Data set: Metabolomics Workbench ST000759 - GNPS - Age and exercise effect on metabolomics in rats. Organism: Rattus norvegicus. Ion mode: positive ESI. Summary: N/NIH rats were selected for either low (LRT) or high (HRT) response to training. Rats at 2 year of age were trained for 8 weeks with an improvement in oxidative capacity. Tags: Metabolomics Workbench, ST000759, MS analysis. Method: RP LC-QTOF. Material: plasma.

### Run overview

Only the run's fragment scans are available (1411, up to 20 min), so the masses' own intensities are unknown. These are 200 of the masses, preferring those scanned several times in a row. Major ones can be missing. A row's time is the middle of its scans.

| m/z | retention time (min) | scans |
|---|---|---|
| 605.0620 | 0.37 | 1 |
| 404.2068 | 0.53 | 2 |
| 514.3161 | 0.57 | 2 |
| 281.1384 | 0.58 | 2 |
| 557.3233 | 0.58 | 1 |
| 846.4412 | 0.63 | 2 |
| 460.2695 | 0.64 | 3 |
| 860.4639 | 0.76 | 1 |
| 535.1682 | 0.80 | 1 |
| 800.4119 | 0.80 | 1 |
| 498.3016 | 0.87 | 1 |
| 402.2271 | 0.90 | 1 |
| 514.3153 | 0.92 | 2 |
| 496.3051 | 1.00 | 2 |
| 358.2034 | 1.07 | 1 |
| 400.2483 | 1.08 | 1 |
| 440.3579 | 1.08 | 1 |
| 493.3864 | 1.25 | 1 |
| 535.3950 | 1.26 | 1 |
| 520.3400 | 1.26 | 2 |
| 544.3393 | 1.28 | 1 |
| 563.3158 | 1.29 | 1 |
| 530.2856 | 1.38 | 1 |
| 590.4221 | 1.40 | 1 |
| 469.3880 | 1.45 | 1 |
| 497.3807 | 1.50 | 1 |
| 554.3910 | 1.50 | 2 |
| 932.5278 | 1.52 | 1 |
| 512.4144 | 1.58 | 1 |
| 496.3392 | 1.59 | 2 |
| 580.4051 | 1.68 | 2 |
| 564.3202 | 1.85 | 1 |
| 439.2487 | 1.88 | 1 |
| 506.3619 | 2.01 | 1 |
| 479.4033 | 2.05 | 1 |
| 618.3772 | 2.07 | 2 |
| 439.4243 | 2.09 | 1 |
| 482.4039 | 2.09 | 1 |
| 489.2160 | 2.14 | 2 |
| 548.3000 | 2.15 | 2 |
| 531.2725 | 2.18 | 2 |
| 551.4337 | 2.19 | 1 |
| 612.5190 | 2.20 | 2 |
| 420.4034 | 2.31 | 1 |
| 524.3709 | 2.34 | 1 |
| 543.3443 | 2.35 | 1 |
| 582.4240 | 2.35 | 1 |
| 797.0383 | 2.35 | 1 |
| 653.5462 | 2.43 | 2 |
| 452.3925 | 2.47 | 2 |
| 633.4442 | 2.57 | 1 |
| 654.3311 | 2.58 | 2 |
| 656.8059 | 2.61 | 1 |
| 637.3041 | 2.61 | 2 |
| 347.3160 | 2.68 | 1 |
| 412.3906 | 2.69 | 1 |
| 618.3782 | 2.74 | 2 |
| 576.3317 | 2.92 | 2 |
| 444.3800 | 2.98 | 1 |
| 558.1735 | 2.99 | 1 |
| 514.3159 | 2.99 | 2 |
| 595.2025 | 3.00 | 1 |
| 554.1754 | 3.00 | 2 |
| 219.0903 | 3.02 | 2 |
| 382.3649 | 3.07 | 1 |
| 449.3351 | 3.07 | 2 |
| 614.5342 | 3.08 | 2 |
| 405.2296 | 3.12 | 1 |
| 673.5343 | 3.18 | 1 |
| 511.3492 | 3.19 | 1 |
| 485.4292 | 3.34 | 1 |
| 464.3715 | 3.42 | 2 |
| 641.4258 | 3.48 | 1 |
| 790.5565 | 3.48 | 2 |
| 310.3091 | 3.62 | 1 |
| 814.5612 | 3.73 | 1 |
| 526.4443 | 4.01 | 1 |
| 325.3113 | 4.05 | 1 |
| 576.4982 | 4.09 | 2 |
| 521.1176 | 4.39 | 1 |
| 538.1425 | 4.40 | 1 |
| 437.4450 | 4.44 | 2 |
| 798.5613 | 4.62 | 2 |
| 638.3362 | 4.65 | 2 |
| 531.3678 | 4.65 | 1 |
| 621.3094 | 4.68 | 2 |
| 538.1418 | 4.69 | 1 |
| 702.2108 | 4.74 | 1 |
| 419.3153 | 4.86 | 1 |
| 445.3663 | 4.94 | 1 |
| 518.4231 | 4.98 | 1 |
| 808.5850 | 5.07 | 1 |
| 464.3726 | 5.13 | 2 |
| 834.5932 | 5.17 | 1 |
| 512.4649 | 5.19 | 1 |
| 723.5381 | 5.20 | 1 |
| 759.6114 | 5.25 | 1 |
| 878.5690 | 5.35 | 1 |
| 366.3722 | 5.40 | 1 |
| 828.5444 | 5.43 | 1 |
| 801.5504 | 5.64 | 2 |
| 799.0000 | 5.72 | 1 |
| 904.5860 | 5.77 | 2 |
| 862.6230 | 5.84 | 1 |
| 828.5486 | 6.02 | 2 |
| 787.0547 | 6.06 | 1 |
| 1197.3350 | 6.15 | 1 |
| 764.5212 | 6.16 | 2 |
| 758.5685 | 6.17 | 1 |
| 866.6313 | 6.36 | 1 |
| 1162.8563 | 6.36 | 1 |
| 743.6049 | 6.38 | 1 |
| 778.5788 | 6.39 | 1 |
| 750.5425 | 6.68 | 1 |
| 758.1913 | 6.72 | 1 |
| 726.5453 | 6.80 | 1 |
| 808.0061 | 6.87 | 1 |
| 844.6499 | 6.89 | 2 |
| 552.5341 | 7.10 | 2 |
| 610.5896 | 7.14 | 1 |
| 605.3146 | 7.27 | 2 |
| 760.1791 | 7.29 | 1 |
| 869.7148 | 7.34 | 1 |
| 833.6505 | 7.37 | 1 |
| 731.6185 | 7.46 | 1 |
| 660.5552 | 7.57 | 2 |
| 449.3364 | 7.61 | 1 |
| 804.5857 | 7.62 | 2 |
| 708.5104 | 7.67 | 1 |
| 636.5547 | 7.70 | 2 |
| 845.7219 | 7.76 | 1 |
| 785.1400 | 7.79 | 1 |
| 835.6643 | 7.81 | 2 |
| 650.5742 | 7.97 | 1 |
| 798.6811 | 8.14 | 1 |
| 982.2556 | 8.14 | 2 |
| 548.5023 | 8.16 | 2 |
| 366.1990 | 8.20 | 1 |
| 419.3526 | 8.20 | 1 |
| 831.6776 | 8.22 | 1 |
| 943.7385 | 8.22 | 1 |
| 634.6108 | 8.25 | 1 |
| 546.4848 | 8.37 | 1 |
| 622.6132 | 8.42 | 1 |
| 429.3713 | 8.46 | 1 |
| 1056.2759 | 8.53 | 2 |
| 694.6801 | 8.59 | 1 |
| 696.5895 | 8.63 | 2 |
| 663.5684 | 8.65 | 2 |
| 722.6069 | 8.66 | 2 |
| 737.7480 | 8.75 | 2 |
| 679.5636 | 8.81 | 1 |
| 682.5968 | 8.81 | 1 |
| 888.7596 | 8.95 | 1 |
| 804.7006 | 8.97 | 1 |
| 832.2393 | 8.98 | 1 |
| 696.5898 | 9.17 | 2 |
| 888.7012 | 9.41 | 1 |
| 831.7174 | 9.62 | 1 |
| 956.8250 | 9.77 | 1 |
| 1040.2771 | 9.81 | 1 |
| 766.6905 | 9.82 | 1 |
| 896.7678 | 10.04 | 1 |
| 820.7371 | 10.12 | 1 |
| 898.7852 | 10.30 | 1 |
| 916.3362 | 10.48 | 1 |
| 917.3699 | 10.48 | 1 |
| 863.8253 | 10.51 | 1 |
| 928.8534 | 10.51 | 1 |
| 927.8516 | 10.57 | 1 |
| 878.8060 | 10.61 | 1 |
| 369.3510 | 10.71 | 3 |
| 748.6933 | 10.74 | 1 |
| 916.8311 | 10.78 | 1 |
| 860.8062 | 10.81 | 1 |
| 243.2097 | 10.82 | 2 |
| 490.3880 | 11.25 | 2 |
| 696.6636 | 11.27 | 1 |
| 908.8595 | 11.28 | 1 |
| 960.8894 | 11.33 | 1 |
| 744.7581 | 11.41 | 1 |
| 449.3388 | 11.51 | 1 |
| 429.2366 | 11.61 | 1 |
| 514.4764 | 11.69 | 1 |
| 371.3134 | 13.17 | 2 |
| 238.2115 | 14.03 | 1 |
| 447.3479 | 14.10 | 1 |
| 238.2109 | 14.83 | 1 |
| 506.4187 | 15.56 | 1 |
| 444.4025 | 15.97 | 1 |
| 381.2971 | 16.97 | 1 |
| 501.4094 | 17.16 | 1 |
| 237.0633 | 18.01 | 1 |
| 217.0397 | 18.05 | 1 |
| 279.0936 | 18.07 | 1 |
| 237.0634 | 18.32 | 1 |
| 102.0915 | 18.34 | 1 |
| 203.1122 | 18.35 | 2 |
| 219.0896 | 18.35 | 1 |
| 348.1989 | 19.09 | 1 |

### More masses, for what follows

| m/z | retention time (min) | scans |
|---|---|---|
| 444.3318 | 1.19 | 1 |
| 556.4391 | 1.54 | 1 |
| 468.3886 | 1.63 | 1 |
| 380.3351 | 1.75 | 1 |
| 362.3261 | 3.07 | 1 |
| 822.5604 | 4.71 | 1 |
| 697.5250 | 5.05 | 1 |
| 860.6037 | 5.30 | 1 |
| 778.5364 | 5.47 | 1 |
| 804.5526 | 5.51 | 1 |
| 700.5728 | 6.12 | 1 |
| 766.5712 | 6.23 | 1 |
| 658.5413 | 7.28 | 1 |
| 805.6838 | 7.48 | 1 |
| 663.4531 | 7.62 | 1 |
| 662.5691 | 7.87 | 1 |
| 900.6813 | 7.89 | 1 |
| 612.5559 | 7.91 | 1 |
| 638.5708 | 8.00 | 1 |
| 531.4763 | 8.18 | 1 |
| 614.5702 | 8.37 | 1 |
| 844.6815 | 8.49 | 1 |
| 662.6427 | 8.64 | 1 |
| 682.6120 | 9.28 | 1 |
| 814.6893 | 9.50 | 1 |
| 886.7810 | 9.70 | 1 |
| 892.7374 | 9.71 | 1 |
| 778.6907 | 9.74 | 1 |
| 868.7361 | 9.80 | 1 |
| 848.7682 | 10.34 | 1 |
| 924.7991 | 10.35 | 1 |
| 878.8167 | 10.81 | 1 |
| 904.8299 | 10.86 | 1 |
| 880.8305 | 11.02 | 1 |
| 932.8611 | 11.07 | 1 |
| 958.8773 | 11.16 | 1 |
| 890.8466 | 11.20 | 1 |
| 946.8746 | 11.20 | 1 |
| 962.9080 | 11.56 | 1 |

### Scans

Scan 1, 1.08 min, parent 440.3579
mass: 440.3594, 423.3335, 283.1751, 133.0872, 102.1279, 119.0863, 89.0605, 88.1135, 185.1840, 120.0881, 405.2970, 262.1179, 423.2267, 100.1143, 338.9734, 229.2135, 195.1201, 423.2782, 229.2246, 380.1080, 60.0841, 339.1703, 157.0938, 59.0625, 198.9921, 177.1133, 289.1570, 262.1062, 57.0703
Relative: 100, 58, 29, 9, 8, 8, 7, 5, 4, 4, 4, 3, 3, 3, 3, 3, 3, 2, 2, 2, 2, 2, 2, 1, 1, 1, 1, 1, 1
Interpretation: Tentatively CCCCCCCCCCOCCOCCOCCOCCOCCOCCO or a related isomer (C22H46O7, [M+NH4]+). Likely class: Organooxygen compounds.
Peaks:
m/z 89.0605 C4H9O2+
m/z 119.0863 C9H11+
m/z 133.0872 C6H13O3+
m/z 283.1751 C12H27O7+
m/z 423.3335 C22H47O7+ (loss of NH3)
m/z 440.3594 C22H50NO7+ precursor

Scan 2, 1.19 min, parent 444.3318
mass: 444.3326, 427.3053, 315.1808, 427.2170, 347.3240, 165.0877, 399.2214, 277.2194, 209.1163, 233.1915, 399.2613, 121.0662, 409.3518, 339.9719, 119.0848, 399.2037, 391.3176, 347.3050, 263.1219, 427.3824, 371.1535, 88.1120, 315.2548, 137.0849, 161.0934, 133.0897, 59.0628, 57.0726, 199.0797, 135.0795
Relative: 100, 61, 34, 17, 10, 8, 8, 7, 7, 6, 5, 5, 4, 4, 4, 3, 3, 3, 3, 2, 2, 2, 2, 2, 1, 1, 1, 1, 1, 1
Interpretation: Tentatively CC(C)(C)CC(C)(C)c1ccc(OCCOCCOCCOCCOCCO)cc1 (C24H42O6, [M+NH4]+). Likely class: Benzene and substituted derivatives. This scan alone may not settle the call.
Possible structures for C24H42O6 [M+NH4]+ (probability):
CC(C)(C)CC(C)(C)c1ccc(OCCOCCOCCOCCOCCO)cc1 (70%)
CCCCCC(C)(C)c1ccc(OCCOCCOCCOCCOCCO)cc1 (3%)
something else (27%)
Peaks:
m/z 119.0848 C9H11+
m/z 121.0662 C8H9O+
m/z 209.1163 C12H17O3+
m/z 233.1915 C16H25O+
m/z 315.1808 C16H27O6+
m/z 427.3053 C24H43O6+ (loss of NH3)
m/z 444.3326 C24H46NO6+ precursor

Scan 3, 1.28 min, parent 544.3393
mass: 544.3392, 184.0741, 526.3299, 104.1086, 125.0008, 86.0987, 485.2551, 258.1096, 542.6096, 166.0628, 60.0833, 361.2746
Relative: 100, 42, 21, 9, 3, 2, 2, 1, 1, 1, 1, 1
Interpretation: lysophosphatidylcholine; LPC 20:4; C28H50NO7P; [M+H]+.
Peaks:
m/z 125.0008 C2H6O4P+
m/z 184.0741 C5H15NO4P+
m/z 526.3299 C28H49NO6P+ (loss of H2O)
m/z 544.3392 C28H51NO7P+ precursor

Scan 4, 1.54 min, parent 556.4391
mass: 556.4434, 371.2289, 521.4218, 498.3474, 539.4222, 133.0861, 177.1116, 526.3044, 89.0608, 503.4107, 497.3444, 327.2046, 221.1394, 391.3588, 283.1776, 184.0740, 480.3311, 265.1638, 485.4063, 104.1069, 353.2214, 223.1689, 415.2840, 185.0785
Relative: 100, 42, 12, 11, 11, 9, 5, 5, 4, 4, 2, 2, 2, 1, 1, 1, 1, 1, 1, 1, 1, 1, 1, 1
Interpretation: Tentatively Octaethylene glycol monododecyl ether, CCCCCCCCCCCCOCCOCCOCCOCCOCCOCCOCCOCCO or a related isomer (C28H58O9, [M+NH4]+). Likely class: Organooxygen compounds.
Peaks:
m/z 89.0608 C4H9O2+
m/z 133.0861 C6H13O3+
m/z 177.1116 C8H17O4+
m/z 371.2289 C16H35O9+
m/z 556.4434 C28H62NO9+ precursor

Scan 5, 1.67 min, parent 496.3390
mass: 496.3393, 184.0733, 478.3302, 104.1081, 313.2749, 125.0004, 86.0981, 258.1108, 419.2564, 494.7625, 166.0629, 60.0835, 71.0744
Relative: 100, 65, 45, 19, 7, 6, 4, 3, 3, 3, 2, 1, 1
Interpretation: Lipid: LPC 16:0 (C24H50NO7P, [M+H]+).
Peaks:
m/z 104.1081 C5H14NO+
m/z 125.0004 C2H6O4P+
m/z 184.0733 C5H15NO4P+
m/z 258.1108 C8H21NO6P+
m/z 313.2749 C19H37O3+
m/z 419.2564 C21H40O6P+
m/z 478.3302 C24H49NO6P+ (loss of H2O)
m/z 496.3393 C24H51NO7P+ precursor

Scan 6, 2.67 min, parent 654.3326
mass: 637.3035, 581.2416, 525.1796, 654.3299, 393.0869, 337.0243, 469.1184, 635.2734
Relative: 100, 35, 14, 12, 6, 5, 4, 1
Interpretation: Tentatively CC(C)(C)c1ccc(OP2(=O)OCC3(CO2)COP(=O)(Oc2ccc(C(C)(C)C)cc2C(C)(C)C)OC3)c(C(C)(C)C)c1 (C33H50O8P2, [M+NH4]+).
Possible structures for C33H50O8P2 [M+NH4]+ (probability):
CC(C)(C)c1ccc(OP2(=O)OCC3(CO2)COP(=O)(Oc2ccc(C(C)(C)C)cc2C(C)(C)C)OC3)c(C(C)(C)C)c1 (63%)
something else (37%)
Peaks:
m/z 393.0869 C15H23O8P2+
m/z 469.1184 C21H27O8P2+
m/z 525.1796 C25H35O8P2+
m/z 581.2416 C29H43O8P2+ (loss of C4H11N)
m/z 637.3035 C33H51O8P2+ (loss of NH3)
m/z 654.3299 C33H54NO8P2+ precursor

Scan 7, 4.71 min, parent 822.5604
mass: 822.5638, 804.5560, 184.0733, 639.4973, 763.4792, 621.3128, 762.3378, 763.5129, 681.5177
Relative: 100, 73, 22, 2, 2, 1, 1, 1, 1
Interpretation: Likely the lipid PC 38:6;O (C46H80NO9P, [M+H]+).
Peaks:
m/z 184.0733 C5H15NO4P+
m/z 804.5560 C46H79NO8P+ (loss of H2O)
m/z 822.5638 C46H81NO9P+ precursor

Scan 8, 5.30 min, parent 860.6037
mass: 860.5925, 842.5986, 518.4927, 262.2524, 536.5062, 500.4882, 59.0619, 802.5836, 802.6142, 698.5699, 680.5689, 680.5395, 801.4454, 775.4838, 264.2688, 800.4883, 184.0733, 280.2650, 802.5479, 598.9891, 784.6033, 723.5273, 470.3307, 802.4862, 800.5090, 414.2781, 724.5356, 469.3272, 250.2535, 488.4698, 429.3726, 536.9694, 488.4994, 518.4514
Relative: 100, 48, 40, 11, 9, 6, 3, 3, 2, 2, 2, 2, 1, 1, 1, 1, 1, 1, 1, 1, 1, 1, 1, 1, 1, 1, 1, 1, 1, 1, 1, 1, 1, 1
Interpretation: Tentatively the lipid Hex2Cer 34:2;O2 (C46H85NO13, [M+H]+).
Peaks:
m/z 262.2524 C18H32N+
m/z 518.4927 C34H64NO2+
m/z 536.5062 C34H66NO3+
m/z 842.5986 C46H84NO12+ (loss of H2O)

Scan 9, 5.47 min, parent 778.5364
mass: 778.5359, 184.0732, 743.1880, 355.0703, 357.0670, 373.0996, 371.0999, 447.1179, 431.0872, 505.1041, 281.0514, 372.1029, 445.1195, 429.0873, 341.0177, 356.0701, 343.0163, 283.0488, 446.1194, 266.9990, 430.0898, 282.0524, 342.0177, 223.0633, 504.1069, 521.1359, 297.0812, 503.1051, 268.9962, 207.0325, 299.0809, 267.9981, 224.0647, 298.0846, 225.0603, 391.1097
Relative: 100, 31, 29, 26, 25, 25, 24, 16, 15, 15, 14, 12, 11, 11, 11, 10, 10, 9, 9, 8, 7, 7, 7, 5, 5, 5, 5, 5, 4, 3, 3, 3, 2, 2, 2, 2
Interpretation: Lipid: PC 36:6 (C44H76NO8P, [M+H]+).
Peaks:
m/z 184.0732 C5H15NO4P+
m/z 223.0633 C14H9NO2+•
m/z 283.0488 C15H9NO5+•
m/z 778.5359 C44H77NO8P+ precursor

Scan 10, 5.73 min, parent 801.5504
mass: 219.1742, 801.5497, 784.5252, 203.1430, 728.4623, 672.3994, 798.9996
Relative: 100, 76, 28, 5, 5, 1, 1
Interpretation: Tentatively Irganox 3114, CC(C)(C)c1cc(Cn2c(=O)n(Cc3cc(C(C)(C)C)c(O)c(C(C)(C)C)c3)c(=O)n(Cc3cc(C(C)(C)C)c(O)c(C(C)(C)C)c3)c2=O)cc(C(C)(C)C)c1O (C48H69N3O6, [M+NH4]+). Likely class: Benzene and substituted derivatives.
Possible structures for C48H69N3O6 [M+NH4]+ (probability):
Irganox 3114, CC(C)(C)c1cc(Cn2c(=O)n(Cc3cc(C(C)(C)C)c(O)c(C(C)(C)C)c3)c(=O)n(Cc3cc(C(C)(C)C)c(O)c(C(C)(C)C)c3)c2=O)cc(C(C)(C)C)c1O (66%)
something else (34%)
Peaks:
m/z 203.1430 C14H19O+
m/z 219.1742 C15H23O+
m/z 728.4623 C44H62N3O6+ (loss of C4H11N)
m/z 784.5252 C48H70N3O6+ (loss of NH3)
m/z 801.5497 C48H73N4O6+ precursor

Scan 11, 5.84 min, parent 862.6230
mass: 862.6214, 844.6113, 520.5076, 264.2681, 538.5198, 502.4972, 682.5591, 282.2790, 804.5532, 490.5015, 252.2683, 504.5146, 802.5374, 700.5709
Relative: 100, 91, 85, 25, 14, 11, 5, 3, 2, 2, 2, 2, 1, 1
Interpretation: Tentatively the lipid Hex2Cer 34:1;O2 (C46H87NO13, [M+H]+).
Peaks:
m/z 264.2681 C18H34N+
m/z 502.4972 C34H64NO+
m/z 520.5076 C34H66NO2+
m/z 538.5198 C34H68NO3+
m/z 682.5591 C40H76NO7+
m/z 844.6113 C46H86NO12+ (loss of H2O)
m/z 862.6214 C46H88NO13+ precursor

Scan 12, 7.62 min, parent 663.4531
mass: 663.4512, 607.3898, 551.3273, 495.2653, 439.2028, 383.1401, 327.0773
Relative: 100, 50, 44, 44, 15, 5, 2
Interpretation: Level 2: Tris(2,4-di-tert-butylphenyl)phosphate | C42H63O4P | [M+H]+ | CC(C)(C)c1ccc(OP(=O)(Oc2ccc(C(C)(C)C)cc2C(C)(C)C)Oc2ccc(C(C)(C)C)cc2C(C)(C)C)c(C(C)(C)C)c1. Belongs to Organic acids and derivatives / Organic phosphoric acids and derivatives.
Peaks:
m/z 383.1401 C22H24O4P+
m/z 439.2028 C26H32O4P+
m/z 495.2653 C30H40O4P+
m/z 551.3273 C34H48O4P+
m/z 607.3898 C38H56O4P+ (loss of C4H8)
m/z 663.4512 C42H64O4P+ precursor

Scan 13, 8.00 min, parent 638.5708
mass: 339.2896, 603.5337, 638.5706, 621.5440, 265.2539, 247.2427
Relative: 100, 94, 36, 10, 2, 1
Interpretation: [M+NH4]+ of DG 18:1_18:1, C39H72O5 (rule-based lipid annotation). Chain lengths come from the fragments; sn-positions and double-bond positions are open.
Peaks:
m/z 339.2896 C21H39O3+
m/z 603.5337 C39H71O4+ (loss of H2O + NH3)
m/z 621.5440 C39H73O5+ (loss of NH3)
m/z 638.5706 C39H76NO5+ precursor

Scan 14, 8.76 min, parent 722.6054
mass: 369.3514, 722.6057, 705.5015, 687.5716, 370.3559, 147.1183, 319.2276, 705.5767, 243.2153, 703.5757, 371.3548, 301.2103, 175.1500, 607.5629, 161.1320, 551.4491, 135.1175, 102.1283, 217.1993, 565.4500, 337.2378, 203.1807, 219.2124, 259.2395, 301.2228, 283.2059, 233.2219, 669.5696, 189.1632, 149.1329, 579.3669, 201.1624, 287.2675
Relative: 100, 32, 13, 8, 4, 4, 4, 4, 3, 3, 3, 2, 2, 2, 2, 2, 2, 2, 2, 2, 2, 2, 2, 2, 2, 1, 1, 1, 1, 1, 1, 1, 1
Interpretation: Likely the lipid CE 20:4;O2 (C47H76O4, [M+NH4]+).
Peaks:
m/z 147.1183 C11H15+
m/z 319.2276 C20H31O3+
m/z 369.3514 C27H45+
m/z 687.5716 C47H75O3+ (loss of H2O + NH3)
m/z 722.6057 C47H80NO4+ precursor

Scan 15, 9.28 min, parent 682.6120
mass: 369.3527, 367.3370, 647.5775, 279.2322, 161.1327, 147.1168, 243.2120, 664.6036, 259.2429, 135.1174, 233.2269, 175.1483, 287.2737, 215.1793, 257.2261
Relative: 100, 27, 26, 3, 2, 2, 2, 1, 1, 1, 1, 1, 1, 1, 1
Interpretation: Lipid CE 18:2;O (C45H76O3, [M+NH4]+); chains and positions are not fixed.
Peaks:
m/z 367.3370 C27H43+
m/z 369.3527 C27H45+
m/z 647.5775 C45H75O2+ (loss of H2O + NH3)

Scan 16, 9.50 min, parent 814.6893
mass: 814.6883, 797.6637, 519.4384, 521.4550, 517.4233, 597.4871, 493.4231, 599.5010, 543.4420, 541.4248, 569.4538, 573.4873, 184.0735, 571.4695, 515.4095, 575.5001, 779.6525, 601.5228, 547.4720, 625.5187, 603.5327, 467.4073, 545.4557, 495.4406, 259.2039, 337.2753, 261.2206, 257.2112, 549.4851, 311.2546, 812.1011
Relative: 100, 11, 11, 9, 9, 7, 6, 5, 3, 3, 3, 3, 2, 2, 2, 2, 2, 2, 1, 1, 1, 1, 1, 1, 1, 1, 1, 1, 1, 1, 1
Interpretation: Level 3: TG 48:5 | C51H88O6 | [M+NH4]+.
Peaks:
m/z 257.2112 C15H29O3+
m/z 261.2206 C18H29O+
m/z 337.2753 C21H37O3+
m/z 467.4073 C29H55O4+
m/z 493.4231 C31H57O4+
m/z 495.4406 C31H59O4+
m/z 515.4095 C33H55O4+
m/z 517.4233 C33H57O4+
m/z 519.4384 C33H59O4+
m/z 521.4550 C33H61O4+
m/z 541.4248 C35H57O4+
m/z 543.4420 C35H59O4+
m/z 545.4557 C35H61O4+
m/z 547.4720 C35H63O4+
m/z 549.4851 C35H65O4+
m/z 569.4538 C37H61O4+
m/z 571.4695 C37H63O4+
m/z 573.4873 C37H65O4+
m/z 597.4871 C39H65O4+
m/z 599.5010 C39H67O4+
m/z 601.5228 C39H69O4+
m/z 603.5327 C39H71O4+
m/z 625.5187 C41H69O4+
m/z 779.6525 C51H87O5+ (loss of H2O + NH3)
m/z 797.6637 C51H89O6+ (loss of NH3)
m/z 814.6883 C51H92NO6+ precursor

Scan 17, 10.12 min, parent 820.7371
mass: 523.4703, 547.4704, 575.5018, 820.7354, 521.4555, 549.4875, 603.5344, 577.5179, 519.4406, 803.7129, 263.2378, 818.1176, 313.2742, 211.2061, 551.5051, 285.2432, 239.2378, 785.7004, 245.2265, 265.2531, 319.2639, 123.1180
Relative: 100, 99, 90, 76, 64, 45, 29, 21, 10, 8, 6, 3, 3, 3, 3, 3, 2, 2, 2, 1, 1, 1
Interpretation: Lipid: TG 48:2 (C51H94O6, [M+NH4]+).
Peaks:
m/z 263.2378 C18H31O+
m/z 519.4406 C33H59O4+
m/z 521.4555 C33H61O4+
m/z 523.4703 C33H63O4+
m/z 547.4704 C35H63O4+
m/z 549.4875 C35H65O4+
m/z 575.5018 C37H67O4+
m/z 577.5179 C37H69O4+
m/z 603.5344 C39H71O4+
m/z 803.7129 C51H95O6+ (loss of NH3)
m/z 820.7354 C51H98NO6+ precursor

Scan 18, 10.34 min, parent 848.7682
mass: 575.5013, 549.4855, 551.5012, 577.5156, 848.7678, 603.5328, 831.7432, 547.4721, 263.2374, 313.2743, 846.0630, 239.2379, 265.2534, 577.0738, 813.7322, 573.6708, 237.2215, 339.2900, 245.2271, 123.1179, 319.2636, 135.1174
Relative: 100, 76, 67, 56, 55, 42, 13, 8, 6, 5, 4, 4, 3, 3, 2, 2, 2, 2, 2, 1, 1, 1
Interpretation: Level 3: TG 50:2 | C53H98O6 | [M+NH4]+.
Peaks:
m/z 239.2379 C16H31O+
m/z 263.2374 C18H31O+
m/z 313.2743 C19H37O3+
m/z 547.4721 C35H63O4+
m/z 549.4855 C35H65O4+
m/z 551.5012 C35H67O4+
m/z 575.5013 C37H67O4+
m/z 603.5328 C39H71O4+
m/z 831.7432 C53H99O6+ (loss of NH3)
m/z 848.7678 C53H102NO6+ precursor

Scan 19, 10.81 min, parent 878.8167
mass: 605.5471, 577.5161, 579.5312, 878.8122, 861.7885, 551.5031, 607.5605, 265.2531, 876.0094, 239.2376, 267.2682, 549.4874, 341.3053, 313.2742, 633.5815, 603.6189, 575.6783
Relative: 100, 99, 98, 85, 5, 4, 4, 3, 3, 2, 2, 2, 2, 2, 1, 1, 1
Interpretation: Lipid: TG 52:1 (C55H104O6, [M+NH4]+).
Peaks:
m/z 551.5031 C35H67O4+
m/z 577.5161 C37H69O4+
m/z 605.5471 C39H73O4+
m/z 861.7885 C55H105O6+ (loss of NH3)
m/z 878.8122 C55H108NO6+ precursor

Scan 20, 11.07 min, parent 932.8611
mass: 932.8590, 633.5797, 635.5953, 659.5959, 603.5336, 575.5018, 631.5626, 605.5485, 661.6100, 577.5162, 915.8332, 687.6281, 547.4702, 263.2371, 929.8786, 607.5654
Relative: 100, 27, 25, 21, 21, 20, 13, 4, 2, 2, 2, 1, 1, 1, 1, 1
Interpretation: Level 3: TG 56:2 | C59H110O6 | [M+NH4]+. Sum composition; the individual chains are not resolved.
Peaks:
m/z 547.4702 C35H63O4+
m/z 575.5018 C37H67O4+
m/z 577.5162 C37H69O4+
m/z 603.5336 C39H71O4+
m/z 605.5485 C39H73O4+
m/z 631.5626 C41H75O4+
m/z 633.5797 C41H77O4+
m/z 635.5953 C41H79O4+
m/z 659.5959 C43H79O4+
m/z 661.6100 C43H81O4+
m/z 687.6281 C45H83O4+
m/z 915.8332 C59H111O6+ (loss of NH3)
m/z 932.8590 C59H114NO6+ precursor

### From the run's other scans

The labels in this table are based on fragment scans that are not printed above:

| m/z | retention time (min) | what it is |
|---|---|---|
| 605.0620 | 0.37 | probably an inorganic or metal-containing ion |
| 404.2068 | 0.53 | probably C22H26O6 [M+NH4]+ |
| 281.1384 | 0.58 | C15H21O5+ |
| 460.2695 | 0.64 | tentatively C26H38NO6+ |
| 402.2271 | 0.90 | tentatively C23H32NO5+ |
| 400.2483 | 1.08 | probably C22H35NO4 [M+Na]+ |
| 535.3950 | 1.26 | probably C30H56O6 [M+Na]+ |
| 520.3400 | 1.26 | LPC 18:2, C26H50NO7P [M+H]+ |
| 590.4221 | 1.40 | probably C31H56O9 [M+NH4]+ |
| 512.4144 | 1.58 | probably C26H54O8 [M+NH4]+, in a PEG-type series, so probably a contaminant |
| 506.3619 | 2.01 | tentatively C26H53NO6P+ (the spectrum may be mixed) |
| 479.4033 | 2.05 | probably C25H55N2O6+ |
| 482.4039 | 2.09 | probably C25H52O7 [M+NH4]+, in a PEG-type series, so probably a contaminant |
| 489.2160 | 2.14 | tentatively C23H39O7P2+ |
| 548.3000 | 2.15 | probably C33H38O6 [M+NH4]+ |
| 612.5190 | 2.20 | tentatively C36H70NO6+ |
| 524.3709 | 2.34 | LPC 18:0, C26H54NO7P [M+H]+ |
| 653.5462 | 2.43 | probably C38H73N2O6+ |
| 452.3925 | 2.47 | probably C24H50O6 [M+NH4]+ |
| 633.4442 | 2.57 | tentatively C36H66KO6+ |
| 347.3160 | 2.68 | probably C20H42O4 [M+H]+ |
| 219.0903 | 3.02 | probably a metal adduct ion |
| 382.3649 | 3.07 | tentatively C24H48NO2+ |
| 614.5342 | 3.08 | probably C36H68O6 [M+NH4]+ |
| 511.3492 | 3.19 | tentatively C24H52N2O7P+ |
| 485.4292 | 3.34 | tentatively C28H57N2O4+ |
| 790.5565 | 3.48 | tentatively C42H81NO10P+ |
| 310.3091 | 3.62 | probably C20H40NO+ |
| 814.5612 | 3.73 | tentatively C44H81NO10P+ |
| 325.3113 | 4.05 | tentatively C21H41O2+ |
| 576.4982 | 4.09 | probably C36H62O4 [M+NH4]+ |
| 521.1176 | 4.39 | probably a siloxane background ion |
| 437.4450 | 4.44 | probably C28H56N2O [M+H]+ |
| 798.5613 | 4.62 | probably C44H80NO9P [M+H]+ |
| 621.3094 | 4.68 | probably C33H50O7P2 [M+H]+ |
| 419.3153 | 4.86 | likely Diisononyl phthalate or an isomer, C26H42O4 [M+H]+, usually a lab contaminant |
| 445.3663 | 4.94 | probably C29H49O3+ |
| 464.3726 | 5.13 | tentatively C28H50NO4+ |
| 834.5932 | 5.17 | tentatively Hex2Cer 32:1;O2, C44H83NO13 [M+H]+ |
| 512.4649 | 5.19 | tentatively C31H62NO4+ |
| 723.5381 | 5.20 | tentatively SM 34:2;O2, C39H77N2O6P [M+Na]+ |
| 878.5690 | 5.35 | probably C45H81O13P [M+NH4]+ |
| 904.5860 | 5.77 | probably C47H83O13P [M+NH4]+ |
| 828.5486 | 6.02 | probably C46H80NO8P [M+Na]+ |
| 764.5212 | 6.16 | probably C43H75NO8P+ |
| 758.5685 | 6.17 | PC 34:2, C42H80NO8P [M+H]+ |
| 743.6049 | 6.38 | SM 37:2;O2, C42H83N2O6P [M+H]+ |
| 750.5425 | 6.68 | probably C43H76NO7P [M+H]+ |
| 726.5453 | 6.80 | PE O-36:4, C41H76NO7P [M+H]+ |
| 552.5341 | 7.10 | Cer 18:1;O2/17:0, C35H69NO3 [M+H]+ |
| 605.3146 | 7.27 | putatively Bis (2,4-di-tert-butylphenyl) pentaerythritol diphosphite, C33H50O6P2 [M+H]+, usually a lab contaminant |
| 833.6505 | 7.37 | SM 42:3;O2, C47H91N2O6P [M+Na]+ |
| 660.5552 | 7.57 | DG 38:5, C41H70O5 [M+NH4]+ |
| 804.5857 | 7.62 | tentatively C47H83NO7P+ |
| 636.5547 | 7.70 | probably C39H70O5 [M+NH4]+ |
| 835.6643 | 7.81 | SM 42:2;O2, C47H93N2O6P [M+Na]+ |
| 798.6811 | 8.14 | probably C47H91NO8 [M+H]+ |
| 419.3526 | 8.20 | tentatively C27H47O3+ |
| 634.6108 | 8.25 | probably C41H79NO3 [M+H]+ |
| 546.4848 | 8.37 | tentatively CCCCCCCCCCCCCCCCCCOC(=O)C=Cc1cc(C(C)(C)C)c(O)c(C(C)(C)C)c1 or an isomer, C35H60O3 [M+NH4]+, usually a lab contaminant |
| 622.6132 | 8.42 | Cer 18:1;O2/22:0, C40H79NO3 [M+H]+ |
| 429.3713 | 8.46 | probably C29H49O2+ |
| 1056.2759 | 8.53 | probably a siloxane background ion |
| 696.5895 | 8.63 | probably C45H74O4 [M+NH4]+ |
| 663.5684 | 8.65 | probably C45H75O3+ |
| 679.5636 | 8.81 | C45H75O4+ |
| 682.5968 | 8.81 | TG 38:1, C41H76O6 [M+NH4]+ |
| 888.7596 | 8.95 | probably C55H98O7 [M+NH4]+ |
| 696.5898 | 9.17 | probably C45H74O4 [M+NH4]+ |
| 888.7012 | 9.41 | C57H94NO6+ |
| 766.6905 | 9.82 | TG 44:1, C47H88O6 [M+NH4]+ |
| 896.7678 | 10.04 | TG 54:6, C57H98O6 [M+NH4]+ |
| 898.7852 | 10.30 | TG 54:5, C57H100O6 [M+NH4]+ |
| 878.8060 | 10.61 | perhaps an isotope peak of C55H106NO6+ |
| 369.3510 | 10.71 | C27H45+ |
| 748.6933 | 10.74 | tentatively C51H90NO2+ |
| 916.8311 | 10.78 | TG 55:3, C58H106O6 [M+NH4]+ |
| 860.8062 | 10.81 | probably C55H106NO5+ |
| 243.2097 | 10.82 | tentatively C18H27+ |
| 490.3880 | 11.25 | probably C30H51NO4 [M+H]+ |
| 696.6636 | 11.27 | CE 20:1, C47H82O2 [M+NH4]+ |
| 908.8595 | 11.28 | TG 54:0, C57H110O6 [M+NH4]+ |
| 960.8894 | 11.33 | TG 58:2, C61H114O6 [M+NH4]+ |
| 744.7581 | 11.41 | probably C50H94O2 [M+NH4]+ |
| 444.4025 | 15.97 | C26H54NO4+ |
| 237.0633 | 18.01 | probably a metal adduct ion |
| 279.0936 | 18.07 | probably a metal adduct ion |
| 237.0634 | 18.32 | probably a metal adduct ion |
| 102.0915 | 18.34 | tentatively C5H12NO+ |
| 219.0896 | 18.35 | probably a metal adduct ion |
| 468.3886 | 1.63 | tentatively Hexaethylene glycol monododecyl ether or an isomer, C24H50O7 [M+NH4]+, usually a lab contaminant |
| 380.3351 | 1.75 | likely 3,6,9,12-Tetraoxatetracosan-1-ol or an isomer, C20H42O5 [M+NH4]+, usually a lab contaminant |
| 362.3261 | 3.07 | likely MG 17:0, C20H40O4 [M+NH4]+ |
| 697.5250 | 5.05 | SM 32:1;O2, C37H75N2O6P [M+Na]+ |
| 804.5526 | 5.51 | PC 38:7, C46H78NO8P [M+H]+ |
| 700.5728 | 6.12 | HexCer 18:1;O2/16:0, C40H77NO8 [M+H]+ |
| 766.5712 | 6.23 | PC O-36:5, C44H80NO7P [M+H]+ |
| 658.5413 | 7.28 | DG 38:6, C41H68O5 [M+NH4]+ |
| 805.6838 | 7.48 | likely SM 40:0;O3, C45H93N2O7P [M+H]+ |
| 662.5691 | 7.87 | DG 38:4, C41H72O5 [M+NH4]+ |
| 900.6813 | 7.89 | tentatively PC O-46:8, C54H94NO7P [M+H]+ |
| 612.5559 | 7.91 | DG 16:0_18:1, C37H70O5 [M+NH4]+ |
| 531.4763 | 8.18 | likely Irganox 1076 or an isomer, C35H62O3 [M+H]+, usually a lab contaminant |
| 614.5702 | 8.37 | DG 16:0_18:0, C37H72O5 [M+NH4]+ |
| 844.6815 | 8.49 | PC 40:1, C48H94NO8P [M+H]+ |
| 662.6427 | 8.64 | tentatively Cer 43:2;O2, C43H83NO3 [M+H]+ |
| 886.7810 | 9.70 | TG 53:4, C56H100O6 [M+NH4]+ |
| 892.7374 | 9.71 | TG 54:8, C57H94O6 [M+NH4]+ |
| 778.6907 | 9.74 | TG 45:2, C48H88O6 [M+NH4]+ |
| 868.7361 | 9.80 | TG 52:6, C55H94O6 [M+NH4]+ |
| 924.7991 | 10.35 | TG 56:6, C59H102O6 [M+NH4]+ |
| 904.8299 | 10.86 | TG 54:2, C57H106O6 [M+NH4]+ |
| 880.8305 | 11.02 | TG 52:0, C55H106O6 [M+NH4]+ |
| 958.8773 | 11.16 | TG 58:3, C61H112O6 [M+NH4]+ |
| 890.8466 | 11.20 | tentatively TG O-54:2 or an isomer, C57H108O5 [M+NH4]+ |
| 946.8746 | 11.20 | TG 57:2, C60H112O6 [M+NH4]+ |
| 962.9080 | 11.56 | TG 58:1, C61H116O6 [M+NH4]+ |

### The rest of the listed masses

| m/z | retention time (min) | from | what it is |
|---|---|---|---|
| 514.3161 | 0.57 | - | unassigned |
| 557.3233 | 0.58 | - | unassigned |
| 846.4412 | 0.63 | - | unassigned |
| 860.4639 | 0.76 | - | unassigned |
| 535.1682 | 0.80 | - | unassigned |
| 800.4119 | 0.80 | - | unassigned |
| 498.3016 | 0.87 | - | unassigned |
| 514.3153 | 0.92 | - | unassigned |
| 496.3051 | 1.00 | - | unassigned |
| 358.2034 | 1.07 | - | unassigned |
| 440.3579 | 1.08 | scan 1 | tentatively CCCCCCCCCCOCCOCCOCCOCCOCCOCCO or an isomer, C22H46O7 [M+NH4]+, usually a lab contaminant |
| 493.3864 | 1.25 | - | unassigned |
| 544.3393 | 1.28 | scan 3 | LPC 20:4, C28H50NO7P [M+H]+ |
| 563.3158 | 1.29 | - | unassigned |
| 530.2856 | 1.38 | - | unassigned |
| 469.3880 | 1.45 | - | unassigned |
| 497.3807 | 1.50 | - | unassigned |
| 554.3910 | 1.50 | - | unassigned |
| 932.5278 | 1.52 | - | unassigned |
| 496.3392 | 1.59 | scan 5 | LPC 16:0, C24H50NO7P [M+H]+ |
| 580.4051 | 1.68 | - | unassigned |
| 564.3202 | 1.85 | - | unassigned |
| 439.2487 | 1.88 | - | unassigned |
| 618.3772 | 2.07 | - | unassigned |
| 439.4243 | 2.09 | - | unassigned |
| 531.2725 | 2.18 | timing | probably [M+H]+ of the molecule that gives 548.3000 (C33H38O6) |
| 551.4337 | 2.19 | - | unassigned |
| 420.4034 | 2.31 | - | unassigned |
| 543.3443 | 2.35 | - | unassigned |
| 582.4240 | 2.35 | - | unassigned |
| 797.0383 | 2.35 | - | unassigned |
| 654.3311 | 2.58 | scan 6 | tentatively CC(C)(C)c1ccc(OP2(=O)OCC3(CO2)COP(=O)(Oc2ccc(C(C)(C)C)cc2C(C)(C)C)OC3)c(C(C)(C)C)c1, C33H50O8P2 [M+NH4]+, usually a lab contaminant |
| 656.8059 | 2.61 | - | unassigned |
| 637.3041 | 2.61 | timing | probably [M+H]+ of the molecule that gives 654.3311 (C33H50O8P2), usually a lab contaminant |
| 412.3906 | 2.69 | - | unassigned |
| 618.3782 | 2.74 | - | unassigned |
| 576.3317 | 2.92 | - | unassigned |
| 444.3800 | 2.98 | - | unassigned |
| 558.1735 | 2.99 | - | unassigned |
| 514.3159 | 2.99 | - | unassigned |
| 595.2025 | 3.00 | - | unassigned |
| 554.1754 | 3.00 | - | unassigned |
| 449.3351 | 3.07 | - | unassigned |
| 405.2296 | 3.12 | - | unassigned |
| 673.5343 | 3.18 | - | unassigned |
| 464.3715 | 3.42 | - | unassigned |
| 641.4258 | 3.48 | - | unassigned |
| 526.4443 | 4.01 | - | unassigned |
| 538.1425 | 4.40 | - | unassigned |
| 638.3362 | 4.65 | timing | probably [M+NH4]+ of the molecule that gives 621.3094 (C33H50O7P2) |
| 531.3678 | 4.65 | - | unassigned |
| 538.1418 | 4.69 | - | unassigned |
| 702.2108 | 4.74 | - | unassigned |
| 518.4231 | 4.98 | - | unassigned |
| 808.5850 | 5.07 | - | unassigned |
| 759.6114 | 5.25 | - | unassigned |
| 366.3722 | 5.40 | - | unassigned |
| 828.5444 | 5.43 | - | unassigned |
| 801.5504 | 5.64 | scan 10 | tentatively Irganox 3114, C48H69N3O6 [M+NH4]+, usually a lab contaminant |
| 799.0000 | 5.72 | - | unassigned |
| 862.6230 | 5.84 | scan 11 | tentatively Hex2Cer 34:1;O2, C46H87NO13 [M+H]+ |
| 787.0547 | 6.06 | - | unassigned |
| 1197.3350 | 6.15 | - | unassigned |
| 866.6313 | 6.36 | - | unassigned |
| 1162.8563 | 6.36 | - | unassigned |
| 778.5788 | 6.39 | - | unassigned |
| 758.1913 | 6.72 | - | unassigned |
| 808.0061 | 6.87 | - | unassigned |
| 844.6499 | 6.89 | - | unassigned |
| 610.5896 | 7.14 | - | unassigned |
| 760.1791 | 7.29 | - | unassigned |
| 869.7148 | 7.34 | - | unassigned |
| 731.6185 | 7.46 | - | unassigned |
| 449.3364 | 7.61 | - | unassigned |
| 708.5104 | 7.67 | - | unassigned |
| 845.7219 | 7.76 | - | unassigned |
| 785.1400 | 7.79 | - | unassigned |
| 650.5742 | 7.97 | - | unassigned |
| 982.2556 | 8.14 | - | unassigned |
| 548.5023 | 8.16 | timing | probably [M+NH4]+ of the molecule that gives 531.4763 (likely Irganox 1076 or an isomer), usually a lab contaminant |
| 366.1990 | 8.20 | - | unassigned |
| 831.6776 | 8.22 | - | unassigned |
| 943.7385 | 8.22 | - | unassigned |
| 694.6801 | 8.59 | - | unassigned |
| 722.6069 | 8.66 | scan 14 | likely CE 20:4;O2, C47H76O4 [M+NH4]+ |
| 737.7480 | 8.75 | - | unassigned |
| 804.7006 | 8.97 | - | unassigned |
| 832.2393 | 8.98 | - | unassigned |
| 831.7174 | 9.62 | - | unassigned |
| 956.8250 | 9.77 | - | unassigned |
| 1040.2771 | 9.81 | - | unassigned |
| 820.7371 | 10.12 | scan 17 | TG 48:2, C51H94O6 [M+NH4]+ |
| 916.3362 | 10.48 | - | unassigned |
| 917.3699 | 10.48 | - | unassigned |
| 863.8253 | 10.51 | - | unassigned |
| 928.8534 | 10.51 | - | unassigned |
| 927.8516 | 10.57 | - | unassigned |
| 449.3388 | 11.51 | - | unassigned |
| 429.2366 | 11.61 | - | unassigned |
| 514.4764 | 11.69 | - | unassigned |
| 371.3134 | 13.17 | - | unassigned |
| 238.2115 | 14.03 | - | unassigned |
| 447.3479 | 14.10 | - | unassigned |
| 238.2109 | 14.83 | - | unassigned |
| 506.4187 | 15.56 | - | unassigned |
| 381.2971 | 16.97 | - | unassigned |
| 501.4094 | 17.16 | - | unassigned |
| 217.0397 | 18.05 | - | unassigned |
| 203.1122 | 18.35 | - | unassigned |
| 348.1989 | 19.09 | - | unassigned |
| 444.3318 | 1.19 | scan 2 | tentatively CC(C)(C)CC(C)(C)c1ccc(OCCOCCOCCOCCOCCO)cc1, C24H42O6 [M+NH4]+, usually a lab contaminant |
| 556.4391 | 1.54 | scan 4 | tentatively Octaethylene glycol monododecyl ether or an isomer, C28H58O9 [M+NH4]+, usually a lab contaminant |
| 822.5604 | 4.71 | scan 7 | likely PC 38:6;O, C46H80NO9P [M+H]+ |
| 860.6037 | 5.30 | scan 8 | tentatively Hex2Cer 34:2;O2, C46H85NO13 [M+H]+ |
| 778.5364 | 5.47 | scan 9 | PC 36:6, C44H76NO8P [M+H]+ |
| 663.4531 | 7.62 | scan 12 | putatively Tris(2,4-di-tert-butylphenyl)phosphate, C42H63O4P [M+H]+, usually a lab contaminant |
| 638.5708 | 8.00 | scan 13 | DG 18:1_18:1, C39H72O5 [M+NH4]+ |
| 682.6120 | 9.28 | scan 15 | CE 18:2;O, C45H76O3 [M+NH4]+ |
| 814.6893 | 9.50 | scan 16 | TG 48:5, C51H88O6 [M+NH4]+ |
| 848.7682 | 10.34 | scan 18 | TG 50:2, C53H98O6 [M+NH4]+ |
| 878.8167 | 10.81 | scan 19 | TG 52:1, C55H104O6 [M+NH4]+ |
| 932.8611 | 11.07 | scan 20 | TG 56:2, C59H110O6 [M+NH4]+ |

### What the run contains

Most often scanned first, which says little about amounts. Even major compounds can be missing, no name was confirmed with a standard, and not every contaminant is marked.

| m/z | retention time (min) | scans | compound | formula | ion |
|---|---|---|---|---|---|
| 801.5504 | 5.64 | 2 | tentatively Irganox 3114, usually a lab contaminant | C48H69N3O6 | [M+NH4]+ |
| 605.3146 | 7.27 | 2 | putatively Bis (2,4-di-tert-butylphenyl) pentaerythritol diphosphite, usually a lab contaminant | C33H50O6P2 | [M+H]+ |
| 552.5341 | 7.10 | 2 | Cer 18:1;O2/17:0 | C35H69NO3 | [M+H]+ |
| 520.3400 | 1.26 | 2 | LPC 18:2 | C26H50NO7P | [M+H]+ |
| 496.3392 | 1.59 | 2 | LPC 16:0 | C24H50NO7P | [M+H]+ |
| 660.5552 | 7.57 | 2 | DG 38:5 | C41H70O5 | [M+NH4]+ |
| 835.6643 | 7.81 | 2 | SM 42:2;O2 | C47H93N2O6P | [M+Na]+ |
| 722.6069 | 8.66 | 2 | likely CE 20:4;O2 | C47H76O4 | [M+NH4]+ |
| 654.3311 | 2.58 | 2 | tentatively CC(C)(C)c1ccc(OP2(=O)OCC3(CO2)COP(=O)(Oc2ccc(C(C)(C)C)cc2C(C)(C)C)OC3)c(C(C)(C)C)c1, usually a lab contaminant | C33H50O8P2 | [M+NH4]+ |
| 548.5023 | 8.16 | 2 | likely Irganox 1076 or an isomer, usually a lab contaminant | C35H62O3 | probably [M+NH4]+ |
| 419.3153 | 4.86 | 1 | likely Diisononyl phthalate or an isomer, usually a lab contaminant | C26H42O4 | [M+H]+ |
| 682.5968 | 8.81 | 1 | TG 38:1 | C41H76O6 | [M+NH4]+ |
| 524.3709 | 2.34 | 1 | LPC 18:0 | C26H54NO7P | [M+H]+ |
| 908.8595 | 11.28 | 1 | TG 54:0 | C57H110O6 | [M+NH4]+ |
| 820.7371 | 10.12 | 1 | TG 48:2 | C51H94O6 | [M+NH4]+ |
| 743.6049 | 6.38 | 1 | SM 37:2;O2 | C42H83N2O6P | [M+H]+ |
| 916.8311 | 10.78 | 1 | TG 55:3 | C58H106O6 | [M+NH4]+ |
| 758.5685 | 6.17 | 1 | PC 34:2 | C42H80NO8P | [M+H]+ |
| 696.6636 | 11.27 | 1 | CE 20:1 | C47H82O2 | [M+NH4]+ |
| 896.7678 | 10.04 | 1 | TG 54:6 | C57H98O6 | [M+NH4]+ |
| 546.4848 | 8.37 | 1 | tentatively CCCCCCCCCCCCCCCCCCOC(=O)C=Cc1cc(C(C)(C)C)c(O)c(C(C)(C)C)c1 or an isomer, usually a lab contaminant | C35H60O3 | [M+NH4]+ |
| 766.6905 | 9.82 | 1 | TG 44:1 | C47H88O6 | [M+NH4]+ |
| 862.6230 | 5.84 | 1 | tentatively Hex2Cer 34:1;O2 | C46H87NO13 | [M+H]+ |
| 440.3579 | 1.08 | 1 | tentatively CCCCCCCCCCOCCOCCOCCOCCOCCOCCO or an isomer, usually a lab contaminant | C22H46O7 | [M+NH4]+ |
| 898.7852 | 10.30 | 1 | TG 54:5 | C57H100O6 | [M+NH4]+ |
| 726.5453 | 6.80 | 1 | PE O-36:4 | C41H76NO7P | [M+H]+ |
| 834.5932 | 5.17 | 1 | tentatively Hex2Cer 32:1;O2 | C44H83NO13 | [M+H]+ |
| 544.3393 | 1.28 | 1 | LPC 20:4 | C28H50NO7P | [M+H]+ |
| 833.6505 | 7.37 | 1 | SM 42:3;O2 | C47H91N2O6P | [M+Na]+ |
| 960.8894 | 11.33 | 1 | TG 58:2 | C61H114O6 | [M+NH4]+ |
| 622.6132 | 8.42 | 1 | Cer 18:1;O2/22:0 | C40H79NO3 | [M+H]+ |
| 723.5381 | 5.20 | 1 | tentatively SM 34:2;O2 | C39H77N2O6P | [M+Na]+ |
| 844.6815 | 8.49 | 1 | PC 40:1 | C48H94NO8P | [M+H]+ |
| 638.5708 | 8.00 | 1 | DG 18:1_18:1 | C39H72O5 | [M+NH4]+ |
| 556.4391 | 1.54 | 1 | tentatively Octaethylene glycol monododecyl ether or an isomer, usually a lab contaminant | C28H58O9 | [M+NH4]+ |
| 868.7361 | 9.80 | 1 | TG 52:6 | C55H94O6 | [M+NH4]+ |
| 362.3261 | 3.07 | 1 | likely MG 17:0 | C20H40O4 | [M+NH4]+ |
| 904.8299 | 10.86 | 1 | TG 54:2 | C57H106O6 | [M+NH4]+ |
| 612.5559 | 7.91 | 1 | DG 16:0_18:1 | C37H70O5 | [M+NH4]+ |
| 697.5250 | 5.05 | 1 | SM 32:1;O2 | C37H75N2O6P | [M+Na]+ |
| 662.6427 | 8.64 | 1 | tentatively Cer 43:2;O2 | C43H83NO3 | [M+H]+ |
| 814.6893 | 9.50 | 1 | TG 48:5 | C51H88O6 | [M+NH4]+ |
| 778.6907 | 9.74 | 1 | TG 45:2 | C48H88O6 | [M+NH4]+ |
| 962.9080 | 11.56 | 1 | TG 58:1 | C61H116O6 | [M+NH4]+ |
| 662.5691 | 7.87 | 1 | DG 38:4 | C41H72O5 | [M+NH4]+ |
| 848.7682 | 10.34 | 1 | TG 50:2 | C53H98O6 | [M+NH4]+ |
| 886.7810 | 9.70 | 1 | TG 53:4 | C56H100O6 | [M+NH4]+ |
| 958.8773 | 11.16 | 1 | TG 58:3 | C61H112O6 | [M+NH4]+ |
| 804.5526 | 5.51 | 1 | PC 38:7 | C46H78NO8P | [M+H]+ |
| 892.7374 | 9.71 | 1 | TG 54:8 | C57H94O6 | [M+NH4]+ |
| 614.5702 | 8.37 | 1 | DG 16:0_18:0 | C37H72O5 | [M+NH4]+ |
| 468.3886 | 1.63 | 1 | tentatively Hexaethylene glycol monododecyl ether or an isomer, usually a lab contaminant | C24H50O7 | [M+NH4]+ |
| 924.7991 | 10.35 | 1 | TG 56:6 | C59H102O6 | [M+NH4]+ |
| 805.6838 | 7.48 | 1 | likely SM 40:0;O3 | C45H93N2O7P | [M+H]+ |
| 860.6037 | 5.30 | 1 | tentatively Hex2Cer 34:2;O2 | C46H85NO13 | [M+H]+ |
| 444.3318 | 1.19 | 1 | tentatively CC(C)(C)CC(C)(C)c1ccc(OCCOCCOCCOCCOCCO)cc1, usually a lab contaminant | C24H42O6 | [M+NH4]+ |
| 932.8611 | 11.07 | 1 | TG 56:2 | C59H110O6 | [M+NH4]+ |
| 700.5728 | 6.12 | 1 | HexCer 18:1;O2/16:0 | C40H77NO8 | [M+H]+ |
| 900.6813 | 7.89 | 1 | tentatively PC O-46:8 | C54H94NO7P | [M+H]+ |
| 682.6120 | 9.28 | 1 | CE 18:2;O | C45H76O3 | [M+NH4]+ |
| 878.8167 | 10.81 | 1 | TG 52:1 | C55H104O6 | [M+NH4]+ |
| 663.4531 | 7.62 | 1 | putatively Tris(2,4-di-tert-butylphenyl)phosphate, usually a lab contaminant | C42H63O4P | [M+H]+ |
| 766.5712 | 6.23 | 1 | PC O-36:5 | C44H80NO7P | [M+H]+ |
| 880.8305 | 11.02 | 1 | TG 52:0 | C55H106O6 | [M+NH4]+ |
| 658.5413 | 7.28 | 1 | DG 38:6 | C41H68O5 | [M+NH4]+ |
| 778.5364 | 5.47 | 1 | PC 36:6 | C44H76NO8P | [M+H]+ |
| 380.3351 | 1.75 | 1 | likely 3,6,9,12-Tetraoxatetracosan-1-ol or an isomer, usually a lab contaminant | C20H42O5 | [M+NH4]+ |
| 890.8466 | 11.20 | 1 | tentatively TG O-54:2 or an isomer | C57H108O5 | [M+NH4]+ |
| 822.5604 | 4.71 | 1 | likely PC 38:6;O | C46H80NO9P | [M+H]+ |
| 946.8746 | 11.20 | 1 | TG 57:2 | C60H112O6 | [M+NH4]+ |